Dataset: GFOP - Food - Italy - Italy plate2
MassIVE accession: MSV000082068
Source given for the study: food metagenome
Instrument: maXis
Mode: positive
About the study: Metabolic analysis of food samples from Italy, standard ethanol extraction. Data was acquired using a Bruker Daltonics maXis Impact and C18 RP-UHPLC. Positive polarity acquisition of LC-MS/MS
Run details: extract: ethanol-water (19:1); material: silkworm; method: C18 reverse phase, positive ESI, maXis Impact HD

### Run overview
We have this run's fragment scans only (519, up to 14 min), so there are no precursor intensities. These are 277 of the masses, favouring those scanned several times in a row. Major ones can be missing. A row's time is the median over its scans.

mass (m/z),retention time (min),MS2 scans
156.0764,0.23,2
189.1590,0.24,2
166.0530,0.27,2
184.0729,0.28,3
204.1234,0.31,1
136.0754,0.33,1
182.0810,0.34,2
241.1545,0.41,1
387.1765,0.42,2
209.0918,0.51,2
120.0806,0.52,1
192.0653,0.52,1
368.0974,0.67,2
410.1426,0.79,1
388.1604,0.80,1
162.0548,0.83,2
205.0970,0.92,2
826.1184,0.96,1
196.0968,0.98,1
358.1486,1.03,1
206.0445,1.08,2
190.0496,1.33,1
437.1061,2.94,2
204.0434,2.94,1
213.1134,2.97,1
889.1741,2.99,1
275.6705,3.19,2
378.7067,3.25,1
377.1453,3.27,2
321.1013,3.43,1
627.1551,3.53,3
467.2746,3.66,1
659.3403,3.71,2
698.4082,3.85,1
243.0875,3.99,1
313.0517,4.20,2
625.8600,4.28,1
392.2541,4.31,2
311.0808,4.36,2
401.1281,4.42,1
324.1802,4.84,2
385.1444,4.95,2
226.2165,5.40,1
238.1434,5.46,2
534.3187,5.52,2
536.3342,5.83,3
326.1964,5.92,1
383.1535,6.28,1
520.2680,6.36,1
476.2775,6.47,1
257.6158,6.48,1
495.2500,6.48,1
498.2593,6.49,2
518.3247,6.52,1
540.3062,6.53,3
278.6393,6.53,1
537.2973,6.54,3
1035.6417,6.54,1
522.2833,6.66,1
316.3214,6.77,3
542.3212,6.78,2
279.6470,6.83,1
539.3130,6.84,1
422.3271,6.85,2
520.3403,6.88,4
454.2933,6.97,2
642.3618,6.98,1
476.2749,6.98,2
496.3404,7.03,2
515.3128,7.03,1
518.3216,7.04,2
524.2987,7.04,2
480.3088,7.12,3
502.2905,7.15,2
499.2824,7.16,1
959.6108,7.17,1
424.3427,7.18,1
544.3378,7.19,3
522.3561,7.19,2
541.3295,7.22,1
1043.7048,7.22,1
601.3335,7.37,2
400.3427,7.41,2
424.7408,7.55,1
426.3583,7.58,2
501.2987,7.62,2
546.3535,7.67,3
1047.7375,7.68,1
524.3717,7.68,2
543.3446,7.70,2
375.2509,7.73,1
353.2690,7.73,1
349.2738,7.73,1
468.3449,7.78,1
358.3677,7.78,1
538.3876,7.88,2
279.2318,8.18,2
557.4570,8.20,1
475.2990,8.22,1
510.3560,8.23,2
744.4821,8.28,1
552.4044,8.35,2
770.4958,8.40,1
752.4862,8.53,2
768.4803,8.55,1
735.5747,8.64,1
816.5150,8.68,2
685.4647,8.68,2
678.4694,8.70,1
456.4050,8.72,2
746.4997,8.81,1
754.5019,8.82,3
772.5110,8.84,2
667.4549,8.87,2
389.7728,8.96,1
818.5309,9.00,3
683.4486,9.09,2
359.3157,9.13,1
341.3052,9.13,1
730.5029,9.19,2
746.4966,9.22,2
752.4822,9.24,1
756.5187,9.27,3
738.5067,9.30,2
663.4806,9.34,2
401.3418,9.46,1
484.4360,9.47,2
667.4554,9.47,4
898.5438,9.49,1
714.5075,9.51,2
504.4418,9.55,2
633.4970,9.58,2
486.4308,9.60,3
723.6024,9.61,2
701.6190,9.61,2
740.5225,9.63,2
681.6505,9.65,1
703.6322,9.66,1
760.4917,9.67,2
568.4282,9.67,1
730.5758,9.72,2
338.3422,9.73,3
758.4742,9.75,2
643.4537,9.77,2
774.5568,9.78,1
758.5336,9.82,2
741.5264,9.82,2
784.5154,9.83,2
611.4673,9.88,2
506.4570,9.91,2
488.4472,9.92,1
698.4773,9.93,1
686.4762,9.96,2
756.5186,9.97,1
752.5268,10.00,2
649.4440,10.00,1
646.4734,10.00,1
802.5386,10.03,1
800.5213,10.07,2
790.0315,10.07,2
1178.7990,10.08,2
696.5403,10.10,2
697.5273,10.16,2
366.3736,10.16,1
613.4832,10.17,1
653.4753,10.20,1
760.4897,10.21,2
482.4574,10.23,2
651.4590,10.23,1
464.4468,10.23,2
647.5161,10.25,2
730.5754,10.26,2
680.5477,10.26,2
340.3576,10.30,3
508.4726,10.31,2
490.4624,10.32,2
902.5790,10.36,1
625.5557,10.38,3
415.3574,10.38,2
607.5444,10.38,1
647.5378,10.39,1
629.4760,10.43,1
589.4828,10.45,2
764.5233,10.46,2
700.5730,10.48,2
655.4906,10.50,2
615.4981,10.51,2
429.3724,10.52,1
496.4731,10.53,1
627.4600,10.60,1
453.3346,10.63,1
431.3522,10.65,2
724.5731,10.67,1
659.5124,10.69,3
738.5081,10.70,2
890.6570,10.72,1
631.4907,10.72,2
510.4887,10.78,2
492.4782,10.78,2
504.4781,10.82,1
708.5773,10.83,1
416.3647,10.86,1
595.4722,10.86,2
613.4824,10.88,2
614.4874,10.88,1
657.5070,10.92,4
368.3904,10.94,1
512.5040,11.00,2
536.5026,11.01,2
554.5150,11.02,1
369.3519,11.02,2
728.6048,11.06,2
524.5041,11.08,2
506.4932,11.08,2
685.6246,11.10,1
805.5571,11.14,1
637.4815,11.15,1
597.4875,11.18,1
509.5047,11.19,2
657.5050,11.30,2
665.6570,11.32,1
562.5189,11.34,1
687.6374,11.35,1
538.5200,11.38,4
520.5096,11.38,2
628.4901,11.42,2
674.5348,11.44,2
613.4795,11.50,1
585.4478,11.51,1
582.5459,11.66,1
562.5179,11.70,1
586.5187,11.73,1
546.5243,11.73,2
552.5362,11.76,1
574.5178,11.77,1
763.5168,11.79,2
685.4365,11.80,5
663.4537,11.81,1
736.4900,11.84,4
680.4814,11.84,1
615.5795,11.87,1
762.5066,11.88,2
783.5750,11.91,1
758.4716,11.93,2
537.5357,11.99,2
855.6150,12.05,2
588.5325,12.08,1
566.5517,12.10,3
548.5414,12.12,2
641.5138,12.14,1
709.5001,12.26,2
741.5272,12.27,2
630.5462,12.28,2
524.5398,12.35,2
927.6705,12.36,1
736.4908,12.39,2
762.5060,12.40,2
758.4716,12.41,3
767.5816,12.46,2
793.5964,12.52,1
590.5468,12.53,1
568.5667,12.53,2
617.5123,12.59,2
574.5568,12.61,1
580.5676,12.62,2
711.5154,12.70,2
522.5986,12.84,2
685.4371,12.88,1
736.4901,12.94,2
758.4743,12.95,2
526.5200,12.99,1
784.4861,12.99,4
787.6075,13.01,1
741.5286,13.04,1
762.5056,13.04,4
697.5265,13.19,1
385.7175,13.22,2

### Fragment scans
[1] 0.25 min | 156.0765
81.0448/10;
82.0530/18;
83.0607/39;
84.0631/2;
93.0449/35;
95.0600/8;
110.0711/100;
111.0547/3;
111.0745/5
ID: [M+H]+, C6H9N3O2, NC(Cc1cnc[nH]1)C(=O)O, histidine [level 2] A positional isomer or stereoisomer could give the same spectrum.
Annotated peaks:
81.0448 = C4H5N2+ (loss of C2H5NO2)
83.0607 = C4H7N2+ (loss of C2H3NO2)
93.0449 = C5H5N2+ (loss of CH5NO2)
95.0600 = C5H7N2+ (loss of CH3NO2)
110.0711 = C5H8N3+ histidine immonium
111.0547 = C5H7N2O+ (loss of CH3NO)

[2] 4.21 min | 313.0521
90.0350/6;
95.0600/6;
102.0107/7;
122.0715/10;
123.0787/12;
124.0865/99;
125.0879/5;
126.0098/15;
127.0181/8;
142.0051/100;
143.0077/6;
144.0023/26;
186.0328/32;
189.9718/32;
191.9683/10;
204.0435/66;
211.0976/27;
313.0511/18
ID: [M+H]+ of C12H13ClN4O2S; best candidate, uncertain: Cc1cc(C)nc(NS(=O)(=O)c2ccc(N)c(Cl)c2)n1. Class: Benzene and substituted derivatives.
Possible structures for C12H13ClN4O2S [M+H]+ (probability):
0.65 Cc1cc(C)nc(NS(=O)(=O)c2ccc(N)c(Cl)c2)n1
0.05 Cc1cc(C)nc(NS(=O)(=O)c2ccc(N)cc2Cl)n1
0.30 not listed
Annotated peaks:
95.0600 = C5H7N2+
102.0107 = C4H5ClN+
122.0715 = C6H8N3+ (loss of C6H6ClNO2S)
123.0787 = C6H9N3+•
124.0865 = C6H10N3+ (loss of C6H4ClNO2S)
126.0098 = C6H5ClN+ (loss of C6H9N3O2S)
142.0051 = C6H5ClNO+ (loss of C6H9N3OS)
186.0328 = C6H8N3O2S+ (loss of C6H6ClN)
189.9718 = C6H5ClNO2S+ (loss of C6H9N3)
211.0976 = C12H11N4+
313.0511 = C12H14ClN4O2S+ precursor

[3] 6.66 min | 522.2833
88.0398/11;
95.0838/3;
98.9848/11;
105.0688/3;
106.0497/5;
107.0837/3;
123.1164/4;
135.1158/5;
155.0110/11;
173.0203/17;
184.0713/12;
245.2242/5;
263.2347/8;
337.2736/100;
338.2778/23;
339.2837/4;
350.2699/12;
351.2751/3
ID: Probably LPS 18:2, C24H44NO9P, as [M+H]+.
Annotated peaks:
88.0398 = C3H6NO2+
98.9848 = H4O4P+
106.0497 = C3H8NO3+
123.1164 = C9H15+
135.1158 = C10H15+
155.0110 = C3H8O5P+
173.0203 = C3H10O6P+
337.2736 = C21H37O3+ (loss of C3H8NO6P)
350.2699 = C21H36NO3+ (loss of C3H9O6P)

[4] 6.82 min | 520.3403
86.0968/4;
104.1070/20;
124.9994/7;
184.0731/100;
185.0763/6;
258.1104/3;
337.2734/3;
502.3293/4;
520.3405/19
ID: Fragments are those of a lysophosphatidylcholine. Mass fits LPC 18:2, C26H50NO7P, as [M+H]+.
Annotated peaks:
104.1070 = C5H14NO+
124.9994 = C2H6O4P+
184.0731 = C5H15NO4P+
520.3405 = C26H51NO7P+ precursor

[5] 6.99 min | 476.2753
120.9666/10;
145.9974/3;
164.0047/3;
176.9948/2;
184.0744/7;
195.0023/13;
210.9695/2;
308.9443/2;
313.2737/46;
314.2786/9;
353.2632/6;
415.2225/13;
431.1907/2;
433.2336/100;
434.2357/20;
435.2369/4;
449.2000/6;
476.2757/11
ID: C21H44NO7P, seen as [M+Na]+: LPE 16:0.
Annotated peaks:
145.9974 = C2H6NNaO3P+
195.0023 = C3H9NaO6P+
313.2737 = C19H37O3+ (loss of C2H7NNaO4P)
415.2225 = C19H37NaO6P+ (loss of C2H7NO)
433.2336 = C19H39NaO7P+ (loss of C2H5N)
476.2757 = C21H44NNaO7P+ precursor

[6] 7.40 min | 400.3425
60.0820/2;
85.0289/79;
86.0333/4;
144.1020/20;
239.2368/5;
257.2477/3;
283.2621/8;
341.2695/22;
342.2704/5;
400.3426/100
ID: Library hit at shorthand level: CAR 16:0 | C23H45NO4 | [M+H]+. The spectrum gives chain length, not branching or attachment site. (acylcarnitine).
Annotated peaks:
85.0289 = C4H5O2+
144.1020 = C7H14NO2+
239.2368 = C16H31O+ (loss of C7H15NO3)
257.2477 = C16H33O2+ (loss of C7H13NO2)
341.2695 = C20H37O4+ (loss of C3H9N)
400.3426 = C23H46NO4+ precursor

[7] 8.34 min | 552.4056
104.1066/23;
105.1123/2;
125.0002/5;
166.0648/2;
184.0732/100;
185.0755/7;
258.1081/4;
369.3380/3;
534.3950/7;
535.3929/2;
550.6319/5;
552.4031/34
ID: LPC 20:0, C28H58NO7P, [M+H]+; lysophosphatidylcholine by its class-specific fragments. The spectrum gives chain length, not branching or attachment site.
Annotated peaks:
104.1066 = C5H14NO+
125.0002 = C2H6O4P+
184.0732 = C5H15NO4P+
552.4031 = C28H59NO7P+ precursor

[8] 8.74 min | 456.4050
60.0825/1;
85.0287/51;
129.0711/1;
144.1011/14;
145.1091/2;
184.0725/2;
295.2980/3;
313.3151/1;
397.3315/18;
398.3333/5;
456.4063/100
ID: [M+H]+ of CAR 20:0, C27H53NO4 (rule-based lipid annotation). Branching and the place of the chain on the backbone are not determined.
Annotated peaks:
85.0287 = C4H5O2+
144.1011 = C7H14NO2+
295.2980 = C20H39O+ (loss of C7H15NO3)
397.3315 = C24H45O4+ (loss of C3H9N)
456.4063 = C27H54NO4+ precursor

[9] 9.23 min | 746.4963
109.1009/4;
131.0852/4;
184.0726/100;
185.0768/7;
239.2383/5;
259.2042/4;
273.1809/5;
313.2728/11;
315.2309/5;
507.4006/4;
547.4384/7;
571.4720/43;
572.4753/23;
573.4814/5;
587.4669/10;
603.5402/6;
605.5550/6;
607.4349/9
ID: Tentatively the lipid PS 33:2 (C39H72NO10P, [M+H]+).
Annotated peaks:
184.0726 = C5H15NO4P+
259.2042 = C18H27O+
313.2728 = C19H37O3+
315.2309 = C21H31O2+
571.4720 = C37H63O4+
587.4669 = C37H63O5+
607.4349 = C32H64O8P+ (loss of C7H9NO2)

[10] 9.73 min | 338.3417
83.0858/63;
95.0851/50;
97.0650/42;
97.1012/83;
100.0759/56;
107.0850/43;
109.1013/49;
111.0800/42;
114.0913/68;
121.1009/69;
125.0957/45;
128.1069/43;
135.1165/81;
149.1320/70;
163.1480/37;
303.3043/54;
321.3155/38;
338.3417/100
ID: [M+H]+ of FA 22:1 amide, C22H43NO; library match, given at the level the spectrum supports.
Annotated peaks:
83.0858 = C6H11+
95.0851 = C7H11+
97.0650 = C6H9O+
97.1012 = C7H13+
100.0759 = C5H10NO+
107.0850 = C8H11+
109.1013 = C8H13+
111.0800 = C7H11O+
114.0913 = C6H12NO+
121.1009 = C9H13+
125.0957 = C8H13O+
128.1069 = C7H14NO+
135.1165 = C10H15+
149.1320 = C11H17+
163.1480 = C12H19+
303.3043 = C22H39+ (loss of H2O + NH3)
321.3155 = C22H41O+ (loss of NH3)
338.3417 = C22H44NO+ precursor

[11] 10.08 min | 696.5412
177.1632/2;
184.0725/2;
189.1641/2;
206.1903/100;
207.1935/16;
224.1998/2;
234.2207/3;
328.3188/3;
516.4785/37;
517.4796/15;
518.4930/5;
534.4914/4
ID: Tentatively the lipid HexCer 34:3;O2 (C40H73NO8, [M+H]+).
Annotated peaks:
206.1903 = C14H24N+
516.4785 = C34H62NO2+ (loss of C6H12O6)
518.4930 = C34H64NO2+ (loss of C6H10O6)

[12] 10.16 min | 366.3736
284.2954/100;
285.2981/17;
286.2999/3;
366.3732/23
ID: [M+H]+ of C24H47NO; probably N-cyclohexyloctadecanamide, CCCCCCCCCCCCCCCCCC(=O)NC1CCCCC1 or a near isomer. Class: Fatty Acyls.
Annotated peaks:
284.2954 = C18H38NO+ (loss of C6H10)
366.3732 = C24H48NO+ precursor

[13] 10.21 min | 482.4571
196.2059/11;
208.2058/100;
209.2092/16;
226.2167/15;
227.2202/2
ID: Probably Cer 30:1;O2, C30H59NO3, as [M+H]+.
Annotated peaks:
196.2059 = C13H26N+
208.2058 = C14H26N+
226.2167 = C14H28NO+

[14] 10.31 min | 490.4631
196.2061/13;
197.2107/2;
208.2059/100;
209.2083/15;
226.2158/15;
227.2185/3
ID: Tentatively the lipid Cer 32:2;O2 (C32H61NO3, [M+H-H2O]+).
Annotated peaks:
196.2061 = C13H26N+
208.2059 = C14H26N+
226.2158 = C14H28NO+

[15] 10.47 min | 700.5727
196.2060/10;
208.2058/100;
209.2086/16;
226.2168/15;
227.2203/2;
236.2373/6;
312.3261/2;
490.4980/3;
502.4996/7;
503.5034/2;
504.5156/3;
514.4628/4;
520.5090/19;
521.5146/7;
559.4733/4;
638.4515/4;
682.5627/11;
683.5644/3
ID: Probably HexCer 34:1;O2, C40H77NO8, as [M+H]+.
Annotated peaks:
196.2060 = C13H26N+
208.2058 = C14H26N+
226.2168 = C14H28NO+
236.2373 = C16H30N+
502.4996 = C34H64NO+ (loss of C6H14O7)
520.5090 = C34H66NO2+ (loss of C6H12O6)
682.5627 = C40H76NO7+ (loss of H2O)

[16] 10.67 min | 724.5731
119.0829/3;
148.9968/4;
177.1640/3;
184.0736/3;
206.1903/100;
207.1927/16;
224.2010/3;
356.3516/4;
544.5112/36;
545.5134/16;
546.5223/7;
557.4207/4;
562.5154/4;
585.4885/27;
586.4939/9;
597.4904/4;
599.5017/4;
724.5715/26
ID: Lipid HexCer 36:3;O2 (C42H77NO8, [M+H]+); chains and positions are not fixed.
Annotated peaks:
206.1903 = C14H24N+
544.5112 = C36H66NO2+ (loss of C6H12O6)
546.5223 = C36H68NO2+ (loss of C6H10O6)
597.4904 = C39H65O4+
599.5017 = C39H67O4+
724.5715 = C42H78NO8+ precursor

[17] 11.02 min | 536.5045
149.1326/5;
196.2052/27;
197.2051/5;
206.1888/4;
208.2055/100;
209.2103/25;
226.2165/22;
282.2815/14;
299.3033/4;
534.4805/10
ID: Tentatively the lipid Cer 34:2;O2 (C34H65NO3, [M+H]+).
Annotated peaks:
149.1326 = C11H17+
196.2052 = C13H26N+
208.2055 = C14H26N+
226.2165 = C14H28NO+

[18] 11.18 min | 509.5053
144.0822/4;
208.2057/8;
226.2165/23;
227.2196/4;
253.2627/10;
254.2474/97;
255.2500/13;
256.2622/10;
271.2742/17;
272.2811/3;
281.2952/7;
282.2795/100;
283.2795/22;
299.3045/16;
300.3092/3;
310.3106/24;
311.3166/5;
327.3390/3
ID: [M+H]+ of C32H64N2O2; a weak lead is N-[2-(tetradecanoylamino)ethyl]hexadecanamide, CCCCCCCCCCCCCCCC(=O)NCCNC(=O)CCCCCCCCCCCCC or something close to it. Class: Fatty Acyls.
Annotated peaks:
208.2057 = C14H26N+
226.2165 = C14H28NO+
253.2627 = C16H33N2+
254.2474 = C16H32NO+
256.2622 = C16H34NO+
271.2742 = C16H35N2O+
281.2952 = C18H37N2+
282.2795 = C18H36NO+
299.3045 = C18H39N2O+
310.3106 = C20H40NO+ (loss of C12H25NO)

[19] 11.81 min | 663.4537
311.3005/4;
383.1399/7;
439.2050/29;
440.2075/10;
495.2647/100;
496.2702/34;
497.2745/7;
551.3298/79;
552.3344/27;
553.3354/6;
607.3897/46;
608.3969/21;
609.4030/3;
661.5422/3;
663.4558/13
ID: Level 2: Tris(2,4-di-tert-butylphenyl)phosphate | C42H63O4P | [M+H]+ | CC(C)(C)c1ccc(OP(=O)(Oc2ccc(C(C)(C)C)cc2C(C)(C)C)Oc2ccc(C(C)(C)C)cc2C(C)(C)C)c(C(C)(C)C)c1. Belongs to Organic acids and derivatives / Organic phosphoric acids and derivatives.
Annotated peaks:
383.1399 = C22H24O4P+
439.2050 = C26H32O4P+
495.2647 = C30H40O4P+ (loss of C12H24)
551.3298 = C34H48O4P+ (loss of C8H16)
607.3897 = C38H56O4P+ (loss of C4H8)
608.3969 = C38H57O4P+•
663.4558 = C42H64O4P+ precursor

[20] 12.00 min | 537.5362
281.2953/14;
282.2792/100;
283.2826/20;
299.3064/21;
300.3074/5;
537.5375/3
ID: [M+H]+ of C34H68N2O2; a weak lead is N-[2-(hexadecanoylamino)ethyl]hexadecanamide, CCCCCCCCCCCCCCCC(=O)NCCNC(=O)CCCCCCCCCCCCCCC or something close to it. Class: Fatty Acyls.
Annotated peaks:
281.2953 = C18H37N2+
282.2792 = C18H36NO+
299.3064 = C18H39N2O+
537.5375 = C34H69N2O2+ precursor

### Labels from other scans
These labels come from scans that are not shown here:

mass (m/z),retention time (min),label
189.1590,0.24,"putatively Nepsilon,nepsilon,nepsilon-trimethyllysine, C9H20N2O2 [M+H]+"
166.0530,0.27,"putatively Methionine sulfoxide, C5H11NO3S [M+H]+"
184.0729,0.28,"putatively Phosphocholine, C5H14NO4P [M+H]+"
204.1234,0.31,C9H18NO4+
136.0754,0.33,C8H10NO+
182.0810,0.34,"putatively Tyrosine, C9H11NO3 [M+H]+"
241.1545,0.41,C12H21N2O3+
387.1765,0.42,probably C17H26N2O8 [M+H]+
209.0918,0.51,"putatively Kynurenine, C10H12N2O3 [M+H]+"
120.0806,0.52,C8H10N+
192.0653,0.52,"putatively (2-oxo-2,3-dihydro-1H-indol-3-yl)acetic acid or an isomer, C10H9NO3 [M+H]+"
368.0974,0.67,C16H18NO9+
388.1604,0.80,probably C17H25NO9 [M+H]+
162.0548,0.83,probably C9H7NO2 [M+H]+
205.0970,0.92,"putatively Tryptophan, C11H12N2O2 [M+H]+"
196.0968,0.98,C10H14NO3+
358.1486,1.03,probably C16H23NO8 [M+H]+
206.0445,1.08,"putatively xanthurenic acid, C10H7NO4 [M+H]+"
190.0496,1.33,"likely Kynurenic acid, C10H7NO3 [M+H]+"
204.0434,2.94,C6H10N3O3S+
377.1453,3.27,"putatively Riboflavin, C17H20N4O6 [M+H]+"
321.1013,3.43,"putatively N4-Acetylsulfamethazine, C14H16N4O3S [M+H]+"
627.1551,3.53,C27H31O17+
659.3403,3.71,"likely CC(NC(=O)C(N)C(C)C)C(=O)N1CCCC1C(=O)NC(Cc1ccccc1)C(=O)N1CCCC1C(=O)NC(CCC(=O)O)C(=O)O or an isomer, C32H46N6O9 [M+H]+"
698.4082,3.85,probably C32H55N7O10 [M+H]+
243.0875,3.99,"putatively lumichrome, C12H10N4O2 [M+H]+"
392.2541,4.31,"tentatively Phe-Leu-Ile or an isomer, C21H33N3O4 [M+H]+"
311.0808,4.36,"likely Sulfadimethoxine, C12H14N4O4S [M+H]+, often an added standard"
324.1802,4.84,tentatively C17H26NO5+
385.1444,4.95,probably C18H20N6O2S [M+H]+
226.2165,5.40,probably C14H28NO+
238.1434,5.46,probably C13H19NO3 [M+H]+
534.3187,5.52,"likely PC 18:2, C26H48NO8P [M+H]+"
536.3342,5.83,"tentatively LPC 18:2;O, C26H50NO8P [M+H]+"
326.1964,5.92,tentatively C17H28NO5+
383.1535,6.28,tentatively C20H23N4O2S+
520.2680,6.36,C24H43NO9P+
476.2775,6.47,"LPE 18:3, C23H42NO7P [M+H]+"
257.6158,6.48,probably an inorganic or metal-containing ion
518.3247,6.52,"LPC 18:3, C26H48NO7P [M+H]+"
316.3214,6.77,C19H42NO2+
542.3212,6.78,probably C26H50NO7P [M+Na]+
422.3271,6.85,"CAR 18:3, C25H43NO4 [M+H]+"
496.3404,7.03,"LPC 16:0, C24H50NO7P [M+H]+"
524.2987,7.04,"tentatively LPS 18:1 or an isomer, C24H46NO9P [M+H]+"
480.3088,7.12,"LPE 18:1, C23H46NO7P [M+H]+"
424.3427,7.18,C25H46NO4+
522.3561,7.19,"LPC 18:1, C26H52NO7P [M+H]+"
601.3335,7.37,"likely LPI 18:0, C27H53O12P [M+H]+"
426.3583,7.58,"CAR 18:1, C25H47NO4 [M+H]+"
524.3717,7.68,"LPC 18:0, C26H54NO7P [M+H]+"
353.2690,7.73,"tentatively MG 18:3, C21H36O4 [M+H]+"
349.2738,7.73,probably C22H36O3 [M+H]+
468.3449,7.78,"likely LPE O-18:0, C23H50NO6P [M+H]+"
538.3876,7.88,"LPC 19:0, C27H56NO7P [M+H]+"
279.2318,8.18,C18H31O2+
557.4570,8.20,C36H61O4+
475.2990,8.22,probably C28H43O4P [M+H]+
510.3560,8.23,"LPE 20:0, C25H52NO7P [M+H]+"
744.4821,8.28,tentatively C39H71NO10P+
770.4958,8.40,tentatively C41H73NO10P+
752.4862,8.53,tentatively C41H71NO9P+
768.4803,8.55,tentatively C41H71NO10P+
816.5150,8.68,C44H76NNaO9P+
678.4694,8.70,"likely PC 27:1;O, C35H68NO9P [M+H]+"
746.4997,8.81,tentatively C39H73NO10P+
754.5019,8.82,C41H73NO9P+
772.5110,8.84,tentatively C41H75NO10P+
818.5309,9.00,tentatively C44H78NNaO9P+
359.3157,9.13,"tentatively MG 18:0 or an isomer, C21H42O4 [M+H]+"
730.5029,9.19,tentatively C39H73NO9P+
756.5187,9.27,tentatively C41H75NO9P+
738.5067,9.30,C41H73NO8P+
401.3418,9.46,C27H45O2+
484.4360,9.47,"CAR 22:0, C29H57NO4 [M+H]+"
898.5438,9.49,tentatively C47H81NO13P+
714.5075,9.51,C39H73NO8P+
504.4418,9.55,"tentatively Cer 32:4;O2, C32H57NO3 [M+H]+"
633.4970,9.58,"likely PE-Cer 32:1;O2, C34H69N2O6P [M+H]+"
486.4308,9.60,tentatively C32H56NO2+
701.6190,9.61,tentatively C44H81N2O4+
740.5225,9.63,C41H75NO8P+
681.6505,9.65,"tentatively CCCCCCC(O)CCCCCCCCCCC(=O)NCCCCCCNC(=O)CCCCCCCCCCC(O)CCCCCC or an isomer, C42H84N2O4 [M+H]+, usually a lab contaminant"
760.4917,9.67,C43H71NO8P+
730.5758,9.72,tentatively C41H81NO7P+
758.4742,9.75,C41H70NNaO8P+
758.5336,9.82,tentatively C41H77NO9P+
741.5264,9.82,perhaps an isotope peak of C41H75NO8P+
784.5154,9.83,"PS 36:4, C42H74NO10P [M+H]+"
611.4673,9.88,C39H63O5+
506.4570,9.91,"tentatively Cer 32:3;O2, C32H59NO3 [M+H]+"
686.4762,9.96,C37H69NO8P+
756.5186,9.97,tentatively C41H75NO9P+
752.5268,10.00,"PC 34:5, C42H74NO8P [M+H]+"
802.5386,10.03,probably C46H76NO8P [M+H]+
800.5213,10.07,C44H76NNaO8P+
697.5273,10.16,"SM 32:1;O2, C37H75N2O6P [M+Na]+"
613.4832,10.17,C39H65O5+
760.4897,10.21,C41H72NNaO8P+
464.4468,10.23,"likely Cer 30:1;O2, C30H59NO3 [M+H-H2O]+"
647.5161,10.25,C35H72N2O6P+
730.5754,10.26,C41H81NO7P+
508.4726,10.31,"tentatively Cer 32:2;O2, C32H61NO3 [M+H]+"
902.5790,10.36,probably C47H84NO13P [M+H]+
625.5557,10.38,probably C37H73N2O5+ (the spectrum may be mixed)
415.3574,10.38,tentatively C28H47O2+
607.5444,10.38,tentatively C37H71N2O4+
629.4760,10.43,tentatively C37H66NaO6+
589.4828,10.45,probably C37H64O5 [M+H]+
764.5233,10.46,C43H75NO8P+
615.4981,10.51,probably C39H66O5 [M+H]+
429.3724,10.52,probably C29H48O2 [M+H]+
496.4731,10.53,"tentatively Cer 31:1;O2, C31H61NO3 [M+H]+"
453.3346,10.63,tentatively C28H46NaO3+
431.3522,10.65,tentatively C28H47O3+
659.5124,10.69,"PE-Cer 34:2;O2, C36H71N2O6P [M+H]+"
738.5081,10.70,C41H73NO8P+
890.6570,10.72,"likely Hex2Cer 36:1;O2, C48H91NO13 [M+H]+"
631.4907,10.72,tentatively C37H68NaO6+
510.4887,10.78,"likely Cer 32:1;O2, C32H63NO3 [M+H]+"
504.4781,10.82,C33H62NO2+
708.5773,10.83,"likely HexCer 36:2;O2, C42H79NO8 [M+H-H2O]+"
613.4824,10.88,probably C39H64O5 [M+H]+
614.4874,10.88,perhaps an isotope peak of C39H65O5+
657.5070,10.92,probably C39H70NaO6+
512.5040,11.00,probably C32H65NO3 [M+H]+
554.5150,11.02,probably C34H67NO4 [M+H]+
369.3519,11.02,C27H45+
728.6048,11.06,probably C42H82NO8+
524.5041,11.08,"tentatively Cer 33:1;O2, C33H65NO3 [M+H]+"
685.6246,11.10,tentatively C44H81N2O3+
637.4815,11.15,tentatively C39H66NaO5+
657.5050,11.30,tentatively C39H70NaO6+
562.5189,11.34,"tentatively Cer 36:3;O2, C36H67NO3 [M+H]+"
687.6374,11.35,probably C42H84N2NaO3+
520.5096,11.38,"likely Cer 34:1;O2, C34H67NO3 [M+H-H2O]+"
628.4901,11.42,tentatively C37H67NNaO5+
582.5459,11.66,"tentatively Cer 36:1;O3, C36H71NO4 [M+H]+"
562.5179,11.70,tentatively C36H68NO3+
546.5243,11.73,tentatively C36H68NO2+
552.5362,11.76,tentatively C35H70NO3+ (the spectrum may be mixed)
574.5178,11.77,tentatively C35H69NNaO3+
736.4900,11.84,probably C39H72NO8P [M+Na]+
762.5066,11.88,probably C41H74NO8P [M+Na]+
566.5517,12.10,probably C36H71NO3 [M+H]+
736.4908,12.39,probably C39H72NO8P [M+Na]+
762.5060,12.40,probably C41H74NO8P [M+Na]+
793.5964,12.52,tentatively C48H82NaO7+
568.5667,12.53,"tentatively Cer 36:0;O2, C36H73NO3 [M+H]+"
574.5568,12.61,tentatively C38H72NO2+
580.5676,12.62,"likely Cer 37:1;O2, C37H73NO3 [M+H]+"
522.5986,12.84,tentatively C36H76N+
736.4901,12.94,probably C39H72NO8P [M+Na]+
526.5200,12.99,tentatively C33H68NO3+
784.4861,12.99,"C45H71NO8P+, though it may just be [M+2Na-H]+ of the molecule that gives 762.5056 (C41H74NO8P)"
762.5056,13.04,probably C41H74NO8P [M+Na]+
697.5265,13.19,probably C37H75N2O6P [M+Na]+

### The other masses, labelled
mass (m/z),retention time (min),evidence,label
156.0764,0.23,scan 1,"putatively histidine, C6H9N3O2 [M+H]+"
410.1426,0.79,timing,probably [M+Na]+ of the molecule that gives 388.1604 (C17H25NO9)
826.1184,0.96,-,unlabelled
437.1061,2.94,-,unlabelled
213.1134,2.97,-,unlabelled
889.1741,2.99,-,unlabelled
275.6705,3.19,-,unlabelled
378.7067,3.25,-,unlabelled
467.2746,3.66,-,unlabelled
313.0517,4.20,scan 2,"tentatively Cc1cc(C)nc(NS(=O)(=O)c2ccc(N)c(Cl)c2)n1, C12H13ClN4O2S [M+H]+, often an added standard"
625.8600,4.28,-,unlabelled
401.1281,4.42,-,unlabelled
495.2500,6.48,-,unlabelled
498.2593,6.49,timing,probably [M+Na]+ of the molecule that gives 476.2775 (LPE 18:3)
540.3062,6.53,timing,probably [M+Na]+ of the molecule that gives 518.3247 (LPC 18:3)
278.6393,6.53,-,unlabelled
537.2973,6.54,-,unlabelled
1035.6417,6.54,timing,probably [2M+H]+ of the molecule that gives 518.3247 (LPC 18:3)
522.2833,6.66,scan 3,"likely LPS 18:2, C24H44NO9P [M+H]+"
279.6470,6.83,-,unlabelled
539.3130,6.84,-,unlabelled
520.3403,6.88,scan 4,"LPC 18:2, C26H50NO7P [M+H]+"
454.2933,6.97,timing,probably [M+H]+ of the molecule that gives 476.2749 (putatively LPE 16:0)
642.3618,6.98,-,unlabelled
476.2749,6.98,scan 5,"putatively LPE 16:0, C21H44NO7P [M+Na]+"
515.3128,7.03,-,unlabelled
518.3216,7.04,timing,probably [M+Na]+ of the molecule that gives 496.3404 (LPC 16:0)
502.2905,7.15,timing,probably [M+Na]+ of the molecule that gives 480.3088 (LPE 18:1)
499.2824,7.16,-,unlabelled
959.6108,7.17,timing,probably [2M+H]+ of the molecule that gives 480.3088 (LPE 18:1)
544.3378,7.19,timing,probably [M+Na]+ of the molecule that gives 522.3561 (LPC 18:1)
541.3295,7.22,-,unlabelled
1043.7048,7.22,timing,probably [2M+H]+ of the molecule that gives 522.3561 (LPC 18:1)
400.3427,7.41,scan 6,"putatively CAR 16:0, C23H45NO4 [M+H]+"
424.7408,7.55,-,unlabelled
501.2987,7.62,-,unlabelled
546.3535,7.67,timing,probably [M+Na]+ of the molecule that gives 524.3717 (LPC 18:0)
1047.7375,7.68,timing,probably [2M+H]+ of the molecule that gives 524.3717 (LPC 18:0)
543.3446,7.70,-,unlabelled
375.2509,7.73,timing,probably [M+Na]+ of the molecule that gives 353.2690 (tentatively MG 18:3)
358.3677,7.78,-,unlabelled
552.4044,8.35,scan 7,"LPC 20:0, C28H58NO7P [M+H]+"
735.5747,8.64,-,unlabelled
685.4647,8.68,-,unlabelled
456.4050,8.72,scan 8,"CAR 20:0, C27H53NO4 [M+H]+"
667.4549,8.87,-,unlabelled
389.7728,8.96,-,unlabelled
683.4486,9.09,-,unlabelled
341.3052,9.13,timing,probably [M+H-H2O]+ of the molecule that gives 359.3157 (tentatively MG 18:0 or an isomer)
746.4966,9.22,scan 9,"tentatively PS 33:2, C39H72NO10P [M+H]+"
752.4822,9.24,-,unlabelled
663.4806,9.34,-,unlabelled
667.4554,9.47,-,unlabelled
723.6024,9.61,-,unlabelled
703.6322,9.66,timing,"probably [M+Na]+ of the molecule that gives 681.6505 (C42H84N2O4), usually a lab contaminant"
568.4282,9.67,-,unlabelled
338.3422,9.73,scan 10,"putatively FA 22:1 amide, C22H43NO [M+H]+, usually a lab contaminant"
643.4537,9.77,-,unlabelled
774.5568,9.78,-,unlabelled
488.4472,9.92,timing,probably [M+H-H2O]+ of the molecule that gives 506.4570 (tentatively Cer 32:3;O2)
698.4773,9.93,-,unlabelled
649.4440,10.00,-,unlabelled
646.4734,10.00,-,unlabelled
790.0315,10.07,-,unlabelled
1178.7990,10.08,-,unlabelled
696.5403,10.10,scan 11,"tentatively HexCer 34:3;O2, C40H73NO8 [M+H]+"
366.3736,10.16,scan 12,"likely N-cyclohexyloctadecanamide or an isomer, C24H47NO [M+H]+, usually a lab contaminant"
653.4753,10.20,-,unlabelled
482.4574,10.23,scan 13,"likely Cer 30:1;O2, C30H59NO3 [M+H]+"
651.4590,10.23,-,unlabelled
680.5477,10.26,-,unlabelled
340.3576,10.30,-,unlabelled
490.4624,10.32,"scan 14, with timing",probably [M+H-H2O]+ of the molecule that gives 508.4726 (tentatively Cer 32:2;O2)
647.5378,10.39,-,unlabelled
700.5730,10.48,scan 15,"likely HexCer 34:1;O2, C40H77NO8 [M+H]+"
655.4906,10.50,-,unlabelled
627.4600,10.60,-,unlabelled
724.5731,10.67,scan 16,"HexCer 36:3;O2, C42H77NO8 [M+H]+"
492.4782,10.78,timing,probably [M+H-H2O]+ of the molecule that gives 510.4887 (likely Cer 32:1;O2)
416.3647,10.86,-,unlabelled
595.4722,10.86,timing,probably [M+H-H2O]+ of the molecule that gives 613.4824 (C39H64O5)
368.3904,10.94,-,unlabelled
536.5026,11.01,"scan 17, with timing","tentatively Cer 34:2;O2, C34H65NO3 [M+H]+, though it may just be [M+H-H2O]+ of the molecule that gives 554.5150 (C34H67NO4)"
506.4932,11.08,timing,probably [M+H-H2O]+ of the molecule that gives 524.5041 (tentatively Cer 33:1;O2)
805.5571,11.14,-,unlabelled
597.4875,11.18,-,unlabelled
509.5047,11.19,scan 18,"tentatively N-[2-(tetradecanoylamino)ethyl]hexadecanamide or an isomer, C32H64N2O2 [M+H]+, usually a lab contaminant"
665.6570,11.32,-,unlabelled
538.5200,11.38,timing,probably [M+H]+ of the molecule that gives 520.5096 (likely Cer 34:1;O2)
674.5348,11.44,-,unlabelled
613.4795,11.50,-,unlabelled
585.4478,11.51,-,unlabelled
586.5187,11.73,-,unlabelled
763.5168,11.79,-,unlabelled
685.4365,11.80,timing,"probably [M+Na]+ of the molecule that gives 663.4537 (putatively Tris(2,4-di-tert-butylphenyl)phosphate), usually a lab contaminant"
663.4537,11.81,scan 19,"putatively Tris(2,4-di-tert-butylphenyl)phosphate, C42H63O4P [M+H]+, usually a lab contaminant"
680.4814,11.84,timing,"probably [M+NH4]+ of the molecule that gives 663.4537 (putatively Tris(2,4-di-tert-butylphenyl)phosphate), usually a lab contaminant"
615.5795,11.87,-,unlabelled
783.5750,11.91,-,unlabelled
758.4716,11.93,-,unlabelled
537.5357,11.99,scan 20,"tentatively N-[2-(hexadecanoylamino)ethyl]hexadecanamide or an isomer, C34H68N2O2 [M+H]+, usually a lab contaminant"
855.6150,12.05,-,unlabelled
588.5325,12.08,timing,probably [M+Na]+ of the molecule that gives 566.5517 (C36H71NO3)
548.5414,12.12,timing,probably [M+H-H2O]+ of the molecule that gives 566.5517 (C36H71NO3)
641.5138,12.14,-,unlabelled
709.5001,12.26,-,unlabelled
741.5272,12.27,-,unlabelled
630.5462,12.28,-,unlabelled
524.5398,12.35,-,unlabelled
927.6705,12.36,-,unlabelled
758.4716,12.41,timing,probably [M+2Na-H]+ of the molecule that gives 736.4908 (C39H72NO8P)
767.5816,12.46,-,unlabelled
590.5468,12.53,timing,probably [M+Na]+ of the molecule that gives 568.5667 (tentatively Cer 36:0;O2)
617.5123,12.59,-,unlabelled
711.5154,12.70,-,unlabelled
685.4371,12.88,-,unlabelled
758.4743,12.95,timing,probably [M+2Na-H]+ of the molecule that gives 736.4901 (C39H72NO8P)
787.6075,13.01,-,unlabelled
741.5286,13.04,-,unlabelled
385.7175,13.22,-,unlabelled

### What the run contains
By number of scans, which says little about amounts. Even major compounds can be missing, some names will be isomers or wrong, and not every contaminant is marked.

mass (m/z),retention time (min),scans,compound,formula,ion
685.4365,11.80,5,"putatively Tris(2,4-di-tert-butylphenyl)phosphate, usually a lab contaminant",C42H63O4P,probably [M+Na]+
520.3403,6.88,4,LPC 18:2,C26H50NO7P,[M+H]+
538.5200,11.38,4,likely Cer 34:1;O2,C34H67NO3,probably [M+H]+
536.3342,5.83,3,tentatively LPC 18:2;O,C26H50NO8P,[M+H]+
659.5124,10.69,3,PE-Cer 34:2;O2,C36H71N2O6P,[M+H]+
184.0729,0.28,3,putatively Phosphocholine,C5H14NO4P,[M+H]+
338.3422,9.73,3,"putatively FA 22:1 amide, usually a lab contaminant",C22H43NO,[M+H]+
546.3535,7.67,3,LPC 18:0,C26H54NO7P,probably [M+Na]+
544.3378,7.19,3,LPC 18:1,C26H52NO7P,probably [M+Na]+
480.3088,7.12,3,LPE 18:1,C23H46NO7P,[M+H]+
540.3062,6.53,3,LPC 18:3,C26H48NO7P,probably [M+Na]+
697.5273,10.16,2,SM 32:1;O2,C37H75N2O6P,[M+Na]+
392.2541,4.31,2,tentatively Phe-Leu-Ile or an isomer,C21H33N3O4,[M+H]+
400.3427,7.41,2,putatively CAR 16:0,C23H45NO4,[M+H]+
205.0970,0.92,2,putatively Tryptophan,C11H12N2O2,[M+H]+
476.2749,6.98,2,putatively LPE 16:0,C21H44NO7P,[M+Na]+
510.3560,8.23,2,LPE 20:0,C25H52NO7P,[M+H]+
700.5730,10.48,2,likely HexCer 34:1;O2,C40H77NO8,[M+H]+
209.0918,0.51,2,putatively Kynurenine,C10H12N2O3,[M+H]+
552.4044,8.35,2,LPC 20:0,C28H58NO7P,[M+H]+
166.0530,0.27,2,putatively Methionine sulfoxide,C5H11NO3S,[M+H]+
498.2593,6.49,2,LPE 18:3,C23H42NO7P,probably [M+Na]+
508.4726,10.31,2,tentatively Cer 32:2;O2,C32H61NO3,[M+H]+
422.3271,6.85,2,CAR 18:3,C25H43NO4,[M+H]+
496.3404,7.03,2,LPC 16:0,C24H50NO7P,[M+H]+
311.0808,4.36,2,"likely Sulfadimethoxine, often an added standard",C12H14N4O4S,[M+H]+
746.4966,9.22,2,tentatively PS 33:2,C39H72NO10P,[M+H]+
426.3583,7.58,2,CAR 18:1,C25H47NO4,[M+H]+
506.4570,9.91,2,tentatively Cer 32:3;O2,C32H59NO3,[M+H]+
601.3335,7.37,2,likely LPI 18:0,C27H53O12P,[M+H]+
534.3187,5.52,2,likely PC 18:2,C26H48NO8P,[M+H]+
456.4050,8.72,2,CAR 20:0,C27H53NO4,[M+H]+
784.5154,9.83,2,PS 36:4,C42H74NO10P,[M+H]+
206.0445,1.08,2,putatively xanthurenic acid,C10H7NO4,[M+H]+
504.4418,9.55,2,tentatively Cer 32:4;O2,C32H57NO3,[M+H]+
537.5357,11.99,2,"tentatively N-[2-(hexadecanoylamino)ethyl]hexadecanamide or an isomer, usually a lab contaminant",C34H68N2O2,[M+H]+
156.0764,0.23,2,putatively histidine,C6H9N3O2,[M+H]+
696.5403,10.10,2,tentatively HexCer 34:3;O2,C40H73NO8,[M+H]+
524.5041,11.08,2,tentatively Cer 33:1;O2,C33H65NO3,[M+H]+
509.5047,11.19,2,"tentatively N-[2-(tetradecanoylamino)ethyl]hexadecanamide or an isomer, usually a lab contaminant",C32H64N2O2,[M+H]+
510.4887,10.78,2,likely Cer 32:1;O2,C32H63NO3,[M+H]+
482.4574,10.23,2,likely Cer 30:1;O2,C30H59NO3,[M+H]+
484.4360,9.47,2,CAR 22:0,C29H57NO4,[M+H]+
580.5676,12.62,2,likely Cer 37:1;O2,C37H73NO3,[M+H]+
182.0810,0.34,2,putatively Tyrosine,C9H11NO3,[M+H]+
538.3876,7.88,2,LPC 19:0,C27H56NO7P,[M+H]+
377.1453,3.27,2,putatively Riboflavin,C17H20N4O6,[M+H]+
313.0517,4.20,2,"tentatively Cc1cc(C)nc(NS(=O)(=O)c2ccc(N)c(Cl)c2)n1, often an added standard",C12H13ClN4O2S,[M+H]+
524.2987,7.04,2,tentatively LPS 18:1 or an isomer,C24H46NO9P,[M+H]+
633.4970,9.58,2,likely PE-Cer 32:1;O2,C34H69N2O6P,[M+H]+
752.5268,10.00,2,PC 34:5,C42H74NO8P,[M+H]+
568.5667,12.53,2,tentatively Cer 36:0;O2,C36H73NO3,[M+H]+
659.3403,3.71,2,likely CC(NC(=O)C(N)C(C)C)C(=O)N1CCCC1C(=O)NC(Cc1ccccc1)C(=O)N1CCCC1C(=O)NC(CCC(=O)O)C(=O)O or an isomer,C32H46N6O9,[M+H]+
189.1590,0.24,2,"putatively Nepsilon,nepsilon,nepsilon-trimethyllysine",C9H20N2O2,[M+H]+
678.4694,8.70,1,likely PC 27:1;O,C35H68NO9P,[M+H]+
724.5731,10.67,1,HexCer 36:3;O2,C42H77NO8,[M+H]+
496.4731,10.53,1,tentatively Cer 31:1;O2,C31H61NO3,[M+H]+
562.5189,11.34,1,tentatively Cer 36:3;O2,C36H67NO3,[M+H]+
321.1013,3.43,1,putatively N4-Acetylsulfamethazine,C14H16N4O3S,[M+H]+
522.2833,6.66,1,likely LPS 18:2,C24H44NO9P,[M+H]+
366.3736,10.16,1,"likely N-cyclohexyloctadecanamide or an isomer, usually a lab contaminant",C24H47NO,[M+H]+
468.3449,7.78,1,likely LPE O-18:0,C23H50NO6P,[M+H]+
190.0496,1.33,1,likely Kynurenic acid,C10H7NO3,[M+H]+
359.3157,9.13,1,tentatively MG 18:0 or an isomer,C21H42O4,[M+H]+
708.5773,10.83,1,likely HexCer 36:2;O2,C42H79NO8,[M+H-H2O]+
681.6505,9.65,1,"tentatively CCCCCCC(O)CCCCCCCCCCC(=O)NCCCCCCNC(=O)CCCCCCCCCCC(O)CCCCCC or an isomer, usually a lab contaminant",C42H84N2O4,[M+H]+
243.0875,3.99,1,putatively lumichrome,C12H10N4O2,[M+H]+
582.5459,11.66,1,tentatively Cer 36:1;O3,C36H71NO4,[M+H]+
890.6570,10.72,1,likely Hex2Cer 36:1;O2,C48H91NO13,[M+H]+